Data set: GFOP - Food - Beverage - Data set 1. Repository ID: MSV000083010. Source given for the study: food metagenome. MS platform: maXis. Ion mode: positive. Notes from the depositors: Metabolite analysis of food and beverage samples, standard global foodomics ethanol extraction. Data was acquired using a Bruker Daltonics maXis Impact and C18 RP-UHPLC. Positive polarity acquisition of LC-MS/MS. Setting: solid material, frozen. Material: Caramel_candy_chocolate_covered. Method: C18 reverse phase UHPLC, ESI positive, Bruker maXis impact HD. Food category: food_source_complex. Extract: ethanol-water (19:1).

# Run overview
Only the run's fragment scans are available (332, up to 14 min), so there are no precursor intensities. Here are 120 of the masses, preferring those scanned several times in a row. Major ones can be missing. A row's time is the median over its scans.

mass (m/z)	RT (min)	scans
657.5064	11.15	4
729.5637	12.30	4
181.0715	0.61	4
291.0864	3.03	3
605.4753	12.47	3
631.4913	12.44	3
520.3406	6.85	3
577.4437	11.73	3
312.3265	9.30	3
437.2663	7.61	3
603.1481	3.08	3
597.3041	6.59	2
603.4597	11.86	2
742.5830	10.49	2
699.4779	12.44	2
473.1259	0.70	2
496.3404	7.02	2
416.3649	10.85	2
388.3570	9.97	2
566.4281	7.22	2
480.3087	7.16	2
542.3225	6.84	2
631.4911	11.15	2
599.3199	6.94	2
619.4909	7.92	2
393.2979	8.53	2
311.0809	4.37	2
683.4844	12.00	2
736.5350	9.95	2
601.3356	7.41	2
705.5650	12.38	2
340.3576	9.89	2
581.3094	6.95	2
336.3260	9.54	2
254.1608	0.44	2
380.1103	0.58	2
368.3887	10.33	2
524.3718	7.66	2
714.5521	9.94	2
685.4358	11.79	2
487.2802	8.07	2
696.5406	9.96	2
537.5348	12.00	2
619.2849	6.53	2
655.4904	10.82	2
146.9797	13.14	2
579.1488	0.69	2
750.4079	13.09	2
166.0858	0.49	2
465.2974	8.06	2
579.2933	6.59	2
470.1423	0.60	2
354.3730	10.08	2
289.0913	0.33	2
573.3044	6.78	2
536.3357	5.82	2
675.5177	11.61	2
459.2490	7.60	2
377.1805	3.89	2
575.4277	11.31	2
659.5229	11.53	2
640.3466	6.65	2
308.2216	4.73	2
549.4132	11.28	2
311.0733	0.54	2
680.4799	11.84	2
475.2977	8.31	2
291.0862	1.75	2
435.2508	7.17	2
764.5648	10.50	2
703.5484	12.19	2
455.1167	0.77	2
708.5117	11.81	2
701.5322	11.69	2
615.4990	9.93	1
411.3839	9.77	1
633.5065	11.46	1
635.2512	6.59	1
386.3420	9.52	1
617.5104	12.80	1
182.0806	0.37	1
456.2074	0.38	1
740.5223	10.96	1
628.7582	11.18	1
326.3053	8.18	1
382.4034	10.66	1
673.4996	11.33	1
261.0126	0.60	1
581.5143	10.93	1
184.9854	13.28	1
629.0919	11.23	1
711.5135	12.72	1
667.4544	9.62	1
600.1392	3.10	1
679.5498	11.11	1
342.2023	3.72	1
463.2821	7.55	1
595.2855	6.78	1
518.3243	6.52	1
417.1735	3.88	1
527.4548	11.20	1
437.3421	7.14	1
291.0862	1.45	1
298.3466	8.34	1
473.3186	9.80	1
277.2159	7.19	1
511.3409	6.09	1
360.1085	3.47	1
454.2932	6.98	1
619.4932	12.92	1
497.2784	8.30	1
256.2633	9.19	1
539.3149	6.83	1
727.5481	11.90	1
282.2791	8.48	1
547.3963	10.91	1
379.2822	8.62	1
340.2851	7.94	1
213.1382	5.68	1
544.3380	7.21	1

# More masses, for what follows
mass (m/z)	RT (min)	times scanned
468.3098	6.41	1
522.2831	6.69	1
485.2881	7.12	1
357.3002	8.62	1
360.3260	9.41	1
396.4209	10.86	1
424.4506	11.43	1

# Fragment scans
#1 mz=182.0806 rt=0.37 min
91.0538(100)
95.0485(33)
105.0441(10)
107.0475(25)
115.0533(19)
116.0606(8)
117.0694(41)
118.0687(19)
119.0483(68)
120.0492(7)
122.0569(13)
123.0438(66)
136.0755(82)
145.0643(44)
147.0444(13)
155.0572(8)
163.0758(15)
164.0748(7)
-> Tentative: Tyrosine (C9H11NO3, [M+H]+), NC(Cc1ccc(O)cc1)C(=O)O, or a close isomer. Alternative with the same formula: 3-Hydroxyphenylalanine (NC(Cc1cccc(O)c1)C(=O)O). Belongs to Carboxylic acids and derivatives.
Peak assignments: m/z 91.0538 C7H7+; m/z 95.0485 C6H7O+; m/z 119.0483 C8H7O+; m/z 123.0438 C7H7O2+; m/z 136.0755 C8H10NO+; m/z 147.0444 C9H7O2+

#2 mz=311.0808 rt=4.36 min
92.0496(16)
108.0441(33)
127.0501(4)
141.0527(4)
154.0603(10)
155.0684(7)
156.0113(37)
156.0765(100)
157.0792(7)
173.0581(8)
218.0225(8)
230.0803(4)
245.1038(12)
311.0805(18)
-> [M+H]+ of C12H14N4O4S, probably Sulfadimethoxine, COc1cc(NS(=O)(=O)c2ccc(N)cc2)nc(OC)n1. Class: Benzene and substituted derivatives.
Ranked candidates for C12H14N4O4S [M+H]+: Sulfadimethoxine, COc1cc(NS(=O)(=O)c2ccc(N)cc2)nc(OC)n1 79%; sulphamoprine, COc1cc(OC)nc(NS(=O)(=O)c2ccc(N)cc2)n1 9%; Sulfadoxine, COc1ncnc(NS(=O)(=O)c2ccc(N)cc2)c1OC 5%; something else 7%
Peak assignments: m/z 92.0496 C6H6N+ from *c1ccc(N)cc1; m/z 108.0441 C6H6NO+; m/z 127.0501 C5H7N2O2+; m/z 154.0603 C6H8N3O2+ from *Nc1cc(OC)nc(OC)n1; m/z 156.0113 C6H6NO2S+ from *S(=O)(=O)c1ccc(N)cc1; m/z 156.0765 C6H10N3O2+ from *Nc1cc(OC)nc(OC)n1; m/z 218.0225 C6H8N3O4S+ from *S(=O)(=O)Nc1cc(OC)nc(OC)n1; m/z 311.0805 C12H15N4O4S+ (precursor)

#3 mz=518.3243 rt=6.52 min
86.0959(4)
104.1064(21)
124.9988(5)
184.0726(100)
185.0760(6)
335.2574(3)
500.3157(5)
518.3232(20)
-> LPC 18:3, C26H48NO7P, [M+H]+; lysophosphatidylcholine by its class-specific fragments. The chain is known only by its carbons and double bonds.
Peak assignments: m/z 104.1064 C5H14NO+; m/z 124.9988 C2H6O4P+; m/z 184.0726 C5H15NO4P+; m/z 518.3232 C26H49NO7P+ (precursor)

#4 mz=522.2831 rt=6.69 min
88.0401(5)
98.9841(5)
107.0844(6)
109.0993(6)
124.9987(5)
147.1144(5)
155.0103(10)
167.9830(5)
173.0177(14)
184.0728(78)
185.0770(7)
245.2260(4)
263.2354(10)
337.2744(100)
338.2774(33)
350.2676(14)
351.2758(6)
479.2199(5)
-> A weak lead: LPS 18:2, C24H44NO9P, [M+H]+.
Peak assignments: m/z 98.9841 H4O4P+; m/z 107.0844 C8H11+; m/z 124.9987 C2H6O4P+; m/z 155.0103 C3H8O5P+; m/z 184.0728 C5H15NO4P+; m/z 245.2260 C18H29+; m/z 263.2354 C18H31O+; m/z 337.2744 C21H37O3+; m/z 350.2676 C21H36NO3+

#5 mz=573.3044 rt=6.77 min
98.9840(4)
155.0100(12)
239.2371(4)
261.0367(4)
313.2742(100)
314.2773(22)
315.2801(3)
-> Likely the lipid LPI 16:0 (C25H49O12P, [M+H]+).
Peak assignments: m/z 155.0100 C3H8O5P+; m/z 313.2742 C19H37O3+

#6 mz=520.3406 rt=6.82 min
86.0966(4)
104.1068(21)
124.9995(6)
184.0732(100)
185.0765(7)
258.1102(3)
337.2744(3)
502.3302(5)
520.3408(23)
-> lysophosphatidylcholine; LPC 18:2; C26H50NO7P; [M+H]+. The chain is known only by its carbons and double bonds.
Peak assignments: m/z 104.1068 C5H14NO+; m/z 124.9995 C2H6O4P+; m/z 184.0732 C5H15NO4P+; m/z 502.3302 C26H49NO6P+; m/z 520.3408 C26H51NO7P+ (precursor)

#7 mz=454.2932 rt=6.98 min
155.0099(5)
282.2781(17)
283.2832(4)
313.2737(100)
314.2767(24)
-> [M+H]+ of LPE 16:0, C21H44NO7P (rule-based lipid annotation).
Peak assignments: m/z 155.0099 C3H8O5P+; m/z 282.2781 C18H36NO+; m/z 313.2737 C19H37O3+

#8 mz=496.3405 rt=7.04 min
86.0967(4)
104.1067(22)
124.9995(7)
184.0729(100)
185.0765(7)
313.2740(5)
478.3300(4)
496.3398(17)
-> lysophosphatidylcholine; LPC 16:0; C24H50NO7P; [M+H]+. The spectrum gives chain length, not branching or attachment site.
Peak assignments: m/z 104.1067 C5H14NO+; m/z 124.9995 C2H6O4P+; m/z 184.0729 C5H15NO4P+; m/z 313.2740 C19H37O3+; m/z 496.3398 C24H51NO7P+ (precursor)

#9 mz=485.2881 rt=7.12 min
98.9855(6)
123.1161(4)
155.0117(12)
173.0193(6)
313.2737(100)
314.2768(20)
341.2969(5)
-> C22H45O9P, seen as [M+H]+: LPG 16:0. Branching and the place of the chain on the backbone are not determined. Compound class: lysophosphatidylglycerol.
Peak assignments: m/z 313.2737 C19H37O3+

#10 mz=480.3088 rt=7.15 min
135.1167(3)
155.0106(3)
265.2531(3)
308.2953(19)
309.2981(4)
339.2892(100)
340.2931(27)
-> Fragments are those of a lysophosphatidylethanolamine. Mass fits LPE 18:1, C23H46NO7P, as [M+H]+. The chain is known only by its carbons and double bonds.
Peak assignments: m/z 308.2953 C20H38NO+; m/z 339.2892 C21H39O3+

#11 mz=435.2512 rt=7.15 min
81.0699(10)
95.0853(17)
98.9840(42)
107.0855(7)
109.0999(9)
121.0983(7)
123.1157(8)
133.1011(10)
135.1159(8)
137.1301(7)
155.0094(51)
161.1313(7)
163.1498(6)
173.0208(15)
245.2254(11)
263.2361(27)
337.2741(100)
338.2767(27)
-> A weak lead: LPA 18:2, C21H39O7P, [M+H]+.
Peak assignments: m/z 81.0699 C6H9+; m/z 95.0853 C7H11+; m/z 98.9840 H4O4P+; m/z 107.0855 C8H11+; m/z 123.1157 C9H15+; m/z 133.1011 C10H13+; m/z 135.1159 C10H15+; m/z 155.0094 C3H8O5P+; m/z 161.1313 C12H17+; m/z 173.0208 C3H10O6P+; m/z 245.2254 C18H29+; m/z 263.2361 C18H31O+; m/z 337.2741 C21H37O3+

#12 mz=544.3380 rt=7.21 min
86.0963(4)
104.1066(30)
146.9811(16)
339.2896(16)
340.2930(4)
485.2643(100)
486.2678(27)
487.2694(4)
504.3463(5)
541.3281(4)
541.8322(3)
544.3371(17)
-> [M+Na]+ of C26H52NO7P. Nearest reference: LPC 18:1; the fit is partial. The chain is known only by its carbons and double bonds. (lysophosphatidylcholine).
Peak assignments: m/z 86.0963 C5H12N+; m/z 104.1066 C5H14NO+; m/z 146.9811 C2H5NaO4P+; m/z 339.2896 C21H39O3+; m/z 485.2643 C23H43NaO7P+; m/z 544.3371 C26H52NNaO7P+ (precursor)

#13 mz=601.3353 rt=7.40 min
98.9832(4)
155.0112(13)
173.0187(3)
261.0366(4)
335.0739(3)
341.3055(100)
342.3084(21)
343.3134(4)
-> Likely the lipid LPI 18:0 (C27H53O12P, [M+H]+).
Peak assignments: m/z 341.3055 C21H41O3+

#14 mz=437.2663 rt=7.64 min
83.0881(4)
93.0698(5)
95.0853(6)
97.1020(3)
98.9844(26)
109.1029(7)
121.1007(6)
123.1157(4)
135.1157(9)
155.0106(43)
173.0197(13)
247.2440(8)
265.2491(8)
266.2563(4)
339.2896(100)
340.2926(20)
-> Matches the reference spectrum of LPA 18:1: C21H41O7P, ion [M+H]+. (lysophosphatidic acid).
Peak assignments: m/z 93.0698 C7H9+; m/z 95.0853 C7H11+; m/z 98.9844 H4O4P+; m/z 121.1007 C9H13+; m/z 123.1157 C9H15+; m/z 135.1157 C10H15+; m/z 155.0106 C3H8O5P+; m/z 173.0197 C3H10O6P+; m/z 339.2896 C21H39O3+

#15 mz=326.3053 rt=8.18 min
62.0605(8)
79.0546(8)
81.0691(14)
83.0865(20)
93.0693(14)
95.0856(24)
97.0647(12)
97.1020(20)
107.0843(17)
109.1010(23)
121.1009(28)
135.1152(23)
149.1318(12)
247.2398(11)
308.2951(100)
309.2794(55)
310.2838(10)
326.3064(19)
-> A weak lead: NAE 18:1, C20H39NO2, [M+H]+.
Peak assignments: m/z 62.0605 C2H8NO+; m/z 79.0546 C6H7+; m/z 81.0691 C6H9+; m/z 93.0693 C7H9+; m/z 95.0856 C7H11+; m/z 97.0647 C6H9O+; m/z 107.0843 C8H11+; m/z 109.1010 C8H13+; m/z 121.1009 C9H13+; m/z 149.1318 C11H17+; m/z 308.2951 C20H38NO+; m/z 309.2794 C20H37O2+; m/z 326.3064 C20H40NO2+ (precursor)

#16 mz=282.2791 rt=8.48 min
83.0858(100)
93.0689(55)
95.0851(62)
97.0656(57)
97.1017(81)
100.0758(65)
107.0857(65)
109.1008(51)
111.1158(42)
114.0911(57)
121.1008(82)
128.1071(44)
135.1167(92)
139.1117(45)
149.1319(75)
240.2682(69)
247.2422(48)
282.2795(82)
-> A weak lead: FA 18:1 amide, C18H35NO, [M+H]+.
Peak assignments: m/z 83.0858 C6H11+; m/z 93.0689 C7H9+; m/z 95.0851 C7H11+; m/z 97.1017 C7H13+; m/z 100.0758 C5H10NO+; m/z 107.0857 C8H11+; m/z 109.1008 C8H13+; m/z 111.1158 C8H15+; m/z 114.0911 C6H12NO+; m/z 121.1008 C9H13+; m/z 128.1071 C7H14NO+; m/z 135.1167 C10H15+; m/z 139.1117 C9H15O+; m/z 149.1319 C11H17+; m/z 240.2682 C16H34N+; m/z 247.2422 C18H31+; m/z 282.2795 C18H36NO+ (precursor)

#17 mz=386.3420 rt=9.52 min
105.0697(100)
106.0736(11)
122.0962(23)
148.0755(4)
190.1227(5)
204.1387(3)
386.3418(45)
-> A weak lead: FA 18:1 amide of phenethylamine, C26H43NO, [M+H]+.
Peak assignments: m/z 105.0697 C8H9+; m/z 122.0962 C8H12N+; m/z 148.0755 C9H10NO+; m/z 190.1227 C12H16NO+; m/z 386.3418 C26H44NO+ (precursor)

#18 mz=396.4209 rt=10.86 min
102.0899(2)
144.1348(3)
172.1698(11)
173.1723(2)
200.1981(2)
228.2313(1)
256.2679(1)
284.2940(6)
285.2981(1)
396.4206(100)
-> Tentatively 16-methyl-N-octylheptadecanamide, CCCCCCCCNC(=O)CCCCCCCCCCCCCCC(C)C or a related isomer (C26H53NO, [M+H]+). A better scan would help confirm this.
Peak assignments: m/z 172.1698 C10H22NO+; m/z 228.2313 C14H30NO+; m/z 284.2940 C18H38NO+; m/z 396.4206 C26H54NO+ (precursor)

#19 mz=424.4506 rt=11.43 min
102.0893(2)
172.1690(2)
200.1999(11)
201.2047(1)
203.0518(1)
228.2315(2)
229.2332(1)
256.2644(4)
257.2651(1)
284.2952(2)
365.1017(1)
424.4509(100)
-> Tentatively N-hexadecyldodecanamide, CCCCCCCCCCCCCCCCNC(=O)CCCCCCCCCCC or a related isomer (C28H57NO, [M+H]+). A better scan would help confirm this.
Ranked candidates for C28H57NO [M+H]+: N-hexadecyldodecanamide, CCCCCCCCCCCCCCCCNC(=O)CCCCCCCCCCC 32%; N-dodecylhexadecanamide, CCCCCCCCCCCCCCCC(=O)NCCCCCCCCCCCC 21%; N-tetradecyltetradecanamide, CCCCCCCCCCCCCCNC(=O)CCCCCCCCCCCCC 15%; something else 32%
Peak assignments: m/z 172.1690 C10H22NO+; m/z 200.1999 C12H26NO+; m/z 228.2315 C14H30NO+; m/z 284.2952 C18H38NO+; m/z 424.4509 C28H58NO+ (precursor)

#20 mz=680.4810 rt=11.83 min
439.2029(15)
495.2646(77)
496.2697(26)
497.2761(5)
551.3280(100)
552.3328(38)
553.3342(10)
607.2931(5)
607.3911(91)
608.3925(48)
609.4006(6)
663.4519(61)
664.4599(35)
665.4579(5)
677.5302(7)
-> [M+NH4]+ of C42H63O4P, probably Tris(2,4-di-tert-butylphenyl)phosphate, CC(C)(C)c1ccc(OP(=O)(Oc2ccc(C(C)(C)C)cc2C(C)(C)C)Oc2ccc(C(C)(C)C)cc2C(C)(C)C)c(C(C)(C)C)c1. Class: Organic phosphoric acids and derivatives.
Ranked candidates for C42H63O4P [M+NH4]+: Tris(2,4-di-tert-butylphenyl)phosphate, CC(C)(C)c1ccc(OP(=O)(Oc2ccc(C(C)(C)C)cc2C(C)(C)C)Oc2ccc(C(C)(C)C)cc2C(C)(C)C)c(C(C)(C)C)c1 80%; something else 20%
Peak assignments: m/z 439.2029 C26H32O4P+; m/z 495.2646 C30H40O4P+; m/z 551.3280 C34H48O4P+; m/z 607.3911 C38H56O4P+; m/z 663.4519 C42H64O4P+; m/z 664.4599 C42H65O4P+•

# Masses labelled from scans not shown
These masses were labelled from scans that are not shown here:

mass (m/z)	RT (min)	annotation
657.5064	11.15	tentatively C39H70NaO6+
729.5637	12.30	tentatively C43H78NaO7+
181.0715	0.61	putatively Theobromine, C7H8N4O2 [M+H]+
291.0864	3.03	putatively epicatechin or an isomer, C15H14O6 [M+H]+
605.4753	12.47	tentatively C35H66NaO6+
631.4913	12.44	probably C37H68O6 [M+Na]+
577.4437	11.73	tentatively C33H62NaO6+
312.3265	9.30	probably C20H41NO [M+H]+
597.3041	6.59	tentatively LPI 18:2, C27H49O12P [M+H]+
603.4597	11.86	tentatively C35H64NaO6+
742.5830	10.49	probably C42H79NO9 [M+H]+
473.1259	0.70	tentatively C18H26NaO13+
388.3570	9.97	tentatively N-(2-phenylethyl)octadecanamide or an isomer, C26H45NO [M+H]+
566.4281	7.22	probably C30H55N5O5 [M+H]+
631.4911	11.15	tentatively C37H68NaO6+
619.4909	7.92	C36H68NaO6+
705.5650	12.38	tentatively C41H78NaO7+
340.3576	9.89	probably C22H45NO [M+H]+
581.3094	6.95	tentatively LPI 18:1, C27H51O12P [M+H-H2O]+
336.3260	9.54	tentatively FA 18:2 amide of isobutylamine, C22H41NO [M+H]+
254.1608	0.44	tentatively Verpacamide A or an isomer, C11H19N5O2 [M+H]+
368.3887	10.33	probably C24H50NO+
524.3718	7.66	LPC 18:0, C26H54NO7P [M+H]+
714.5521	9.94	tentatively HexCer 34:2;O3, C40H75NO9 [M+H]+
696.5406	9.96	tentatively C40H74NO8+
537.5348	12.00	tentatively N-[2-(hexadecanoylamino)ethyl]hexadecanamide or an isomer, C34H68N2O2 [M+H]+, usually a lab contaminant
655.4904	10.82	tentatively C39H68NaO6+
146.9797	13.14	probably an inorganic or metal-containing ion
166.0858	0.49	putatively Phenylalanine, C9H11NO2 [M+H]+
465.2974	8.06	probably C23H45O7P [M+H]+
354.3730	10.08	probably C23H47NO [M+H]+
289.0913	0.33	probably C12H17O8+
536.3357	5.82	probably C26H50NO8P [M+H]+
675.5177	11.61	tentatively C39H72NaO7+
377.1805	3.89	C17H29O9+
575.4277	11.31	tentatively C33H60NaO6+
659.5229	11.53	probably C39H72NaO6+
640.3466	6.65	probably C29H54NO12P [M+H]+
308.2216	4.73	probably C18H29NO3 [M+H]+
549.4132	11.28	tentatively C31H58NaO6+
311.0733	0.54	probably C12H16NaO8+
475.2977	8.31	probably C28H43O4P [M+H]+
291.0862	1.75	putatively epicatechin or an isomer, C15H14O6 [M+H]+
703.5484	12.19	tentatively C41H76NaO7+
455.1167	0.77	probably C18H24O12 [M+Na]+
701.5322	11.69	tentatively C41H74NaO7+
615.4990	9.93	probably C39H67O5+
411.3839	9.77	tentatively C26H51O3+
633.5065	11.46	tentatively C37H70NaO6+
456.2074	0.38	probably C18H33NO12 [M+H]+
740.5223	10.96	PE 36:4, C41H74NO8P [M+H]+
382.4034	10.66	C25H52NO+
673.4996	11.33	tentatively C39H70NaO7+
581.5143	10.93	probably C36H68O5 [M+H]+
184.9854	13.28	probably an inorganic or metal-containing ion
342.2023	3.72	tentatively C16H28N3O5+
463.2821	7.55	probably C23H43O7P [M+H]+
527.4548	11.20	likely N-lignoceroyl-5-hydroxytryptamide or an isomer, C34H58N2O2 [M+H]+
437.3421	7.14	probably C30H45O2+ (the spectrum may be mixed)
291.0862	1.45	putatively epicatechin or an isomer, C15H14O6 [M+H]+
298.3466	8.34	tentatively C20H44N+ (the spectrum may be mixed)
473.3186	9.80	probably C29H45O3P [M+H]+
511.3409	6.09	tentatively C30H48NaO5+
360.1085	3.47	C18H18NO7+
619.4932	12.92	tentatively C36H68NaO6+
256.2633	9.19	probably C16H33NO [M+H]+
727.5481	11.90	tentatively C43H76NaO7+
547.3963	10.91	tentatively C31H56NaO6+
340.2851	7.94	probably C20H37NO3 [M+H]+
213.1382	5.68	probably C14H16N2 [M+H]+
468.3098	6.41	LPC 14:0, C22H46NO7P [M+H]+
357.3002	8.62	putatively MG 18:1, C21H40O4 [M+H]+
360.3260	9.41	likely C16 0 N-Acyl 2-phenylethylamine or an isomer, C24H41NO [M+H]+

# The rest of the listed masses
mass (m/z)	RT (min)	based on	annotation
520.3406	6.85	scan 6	LPC 18:2, C26H50NO7P [M+H]+
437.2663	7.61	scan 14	putatively LPA 18:1, C21H41O7P [M+H]+
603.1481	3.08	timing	probably [2M+Na]+ of the molecule that gives 291.0864 (putatively epicatechin or an isomer)
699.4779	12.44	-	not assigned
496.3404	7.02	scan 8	LPC 16:0, C24H50NO7P [M+H]+
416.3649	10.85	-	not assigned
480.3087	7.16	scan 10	LPE 18:1, C23H46NO7P [M+H]+
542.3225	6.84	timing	probably [M+Na]+ of the molecule that gives 520.3406 (LPC 18:2)
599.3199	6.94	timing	probably [M+H]+ of the molecule that gives 581.3094 (tentatively LPI 18:1)
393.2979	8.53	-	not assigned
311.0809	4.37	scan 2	likely Sulfadimethoxine, C12H14N4O4S [M+H]+, often an added standard
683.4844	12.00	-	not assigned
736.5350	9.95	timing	probably [M+Na]+ of the molecule that gives 714.5521 (tentatively HexCer 34:2;O3)
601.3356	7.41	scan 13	likely LPI 18:0, C27H53O12P [M+H]+
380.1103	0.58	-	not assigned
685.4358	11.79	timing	probably [M+Na]+ of the molecule that gives 680.4799 (likely Tris(2,4-di-tert-butylphenyl)phosphate), usually a lab contaminant
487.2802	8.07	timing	probably [M+Na]+ of the molecule that gives 465.2974 (C23H45O7P)
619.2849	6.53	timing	probably [M+Na]+ of the molecule that gives 597.3041 (tentatively LPI 18:2)
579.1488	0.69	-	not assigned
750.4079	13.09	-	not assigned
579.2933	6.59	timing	probably [M+H-H2O]+ of the molecule that gives 597.3041 (tentatively LPI 18:2)
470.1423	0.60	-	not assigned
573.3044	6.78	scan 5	likely LPI 16:0, C25H49O12P [M+H]+
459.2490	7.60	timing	probably [M+Na]+ of the molecule that gives 437.2663 (putatively LPA 18:1)
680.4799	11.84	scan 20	likely Tris(2,4-di-tert-butylphenyl)phosphate, C42H63O4P [M+NH4]+, usually a lab contaminant
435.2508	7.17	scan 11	tentatively LPA 18:2, C21H39O7P [M+H]+
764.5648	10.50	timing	probably [M+Na]+ of the molecule that gives 742.5830 (C42H79NO9)
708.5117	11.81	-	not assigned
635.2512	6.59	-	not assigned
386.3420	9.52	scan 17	tentatively FA 18:1 amide of phenethylamine, C26H43NO [M+H]+
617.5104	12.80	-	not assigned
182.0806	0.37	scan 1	tentatively Tyrosine or an isomer, C9H11NO3 [M+H]+
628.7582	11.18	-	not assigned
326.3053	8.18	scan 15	tentatively NAE 18:1, C20H39NO2 [M+H]+
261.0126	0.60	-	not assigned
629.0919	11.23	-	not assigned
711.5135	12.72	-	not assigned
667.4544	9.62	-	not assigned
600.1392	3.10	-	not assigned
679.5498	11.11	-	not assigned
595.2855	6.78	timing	probably [M+Na]+ of the molecule that gives 573.3044 (likely LPI 16:0)
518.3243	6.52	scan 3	LPC 18:3, C26H48NO7P [M+H]+
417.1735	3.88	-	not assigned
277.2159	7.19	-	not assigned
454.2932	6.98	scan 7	LPE 16:0, C21H44NO7P [M+H]+
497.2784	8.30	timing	probably [M+Na]+ of the molecule that gives 475.2977 (C28H43O4P)
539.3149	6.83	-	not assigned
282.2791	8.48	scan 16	tentatively FA 18:1 amide, C18H35NO [M+H]+, usually a lab contaminant
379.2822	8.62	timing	probably [M+Na]+ of the molecule that gives 357.3002 (putatively MG 18:1)
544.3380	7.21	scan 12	tentatively LPC 18:1 or an isomer, C26H52NO7P [M+Na]+
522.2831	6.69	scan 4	tentatively LPS 18:2, C24H44NO9P [M+H]+
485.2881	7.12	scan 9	putatively LPG 16:0, C22H45O9P [M+H]+
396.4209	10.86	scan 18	tentatively 16-methyl-N-octylheptadecanamide or an isomer, C26H53NO [M+H]+
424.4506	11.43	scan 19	tentatively N-hexadecyldodecanamide or an isomer, C28H57NO [M+H]+

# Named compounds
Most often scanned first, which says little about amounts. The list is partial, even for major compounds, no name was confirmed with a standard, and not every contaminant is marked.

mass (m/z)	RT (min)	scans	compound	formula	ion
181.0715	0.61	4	putatively Theobromine	C7H8N4O2	[M+H]+
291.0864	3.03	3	putatively epicatechin or an isomer	C15H14O6	[M+H]+
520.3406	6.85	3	LPC 18:2	C26H50NO7P	[M+H]+
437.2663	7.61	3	putatively LPA 18:1	C21H41O7P	[M+H]+
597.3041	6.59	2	tentatively LPI 18:2	C27H49O12P	[M+H]+
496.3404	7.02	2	LPC 16:0	C24H50NO7P	[M+H]+
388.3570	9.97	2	tentatively N-(2-phenylethyl)octadecanamide or an isomer	C26H45NO	[M+H]+
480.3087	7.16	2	LPE 18:1	C23H46NO7P	[M+H]+
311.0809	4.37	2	likely Sulfadimethoxine, often an added standard	C12H14N4O4S	[M+H]+
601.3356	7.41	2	likely LPI 18:0	C27H53O12P	[M+H]+
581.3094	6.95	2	tentatively LPI 18:1	C27H51O12P	[M+H-H2O]+
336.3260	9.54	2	tentatively FA 18:2 amide of isobutylamine	C22H41NO	[M+H]+
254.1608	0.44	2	tentatively Verpacamide A or an isomer	C11H19N5O2	[M+H]+
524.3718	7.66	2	LPC 18:0	C26H54NO7P	[M+H]+
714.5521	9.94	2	tentatively HexCer 34:2;O3	C40H75NO9	[M+H]+
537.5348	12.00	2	tentatively N-[2-(hexadecanoylamino)ethyl]hexadecanamide or an isomer, usually a lab contaminant	C34H68N2O2	[M+H]+
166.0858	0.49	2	putatively Phenylalanine	C9H11NO2	[M+H]+
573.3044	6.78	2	likely LPI 16:0	C25H49O12P	[M+H]+
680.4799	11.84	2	likely Tris(2,4-di-tert-butylphenyl)phosphate, usually a lab contaminant	C42H63O4P	[M+NH4]+
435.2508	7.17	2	tentatively LPA 18:2	C21H39O7P	[M+H]+
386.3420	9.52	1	tentatively FA 18:1 amide of phenethylamine	C26H43NO	[M+H]+
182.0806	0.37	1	tentatively Tyrosine or an isomer	C9H11NO3	[M+H]+
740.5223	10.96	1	PE 36:4	C41H74NO8P	[M+H]+
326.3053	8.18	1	tentatively NAE 18:1	C20H39NO2	[M+H]+
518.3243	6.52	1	LPC 18:3	C26H48NO7P	[M+H]+
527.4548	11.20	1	likely N-lignoceroyl-5-hydroxytryptamide or an isomer	C34H58N2O2	[M+H]+
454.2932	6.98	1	LPE 16:0	C21H44NO7P	[M+H]+
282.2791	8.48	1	tentatively FA 18:1 amide, usually a lab contaminant	C18H35NO	[M+H]+
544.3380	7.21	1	tentatively LPC 18:1 or an isomer	C26H52NO7P	[M+Na]+
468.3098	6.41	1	LPC 14:0	C22H46NO7P	[M+H]+
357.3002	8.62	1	putatively MG 18:1	C21H40O4	[M+H]+
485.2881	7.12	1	putatively LPG 16:0	C22H45O9P	[M+H]+
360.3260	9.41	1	likely C16 0 N-Acyl 2-phenylethylamine or an isomer	C24H41NO	[M+H]+
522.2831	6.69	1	tentatively LPS 18:2	C24H44NO9P	[M+H]+
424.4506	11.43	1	tentatively N-hexadecyldodecanamide or an isomer	C28H57NO	[M+H]+
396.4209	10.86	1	tentatively 16-methyl-N-octylheptadecanamide or an isomer	C26H53NO	[M+H]+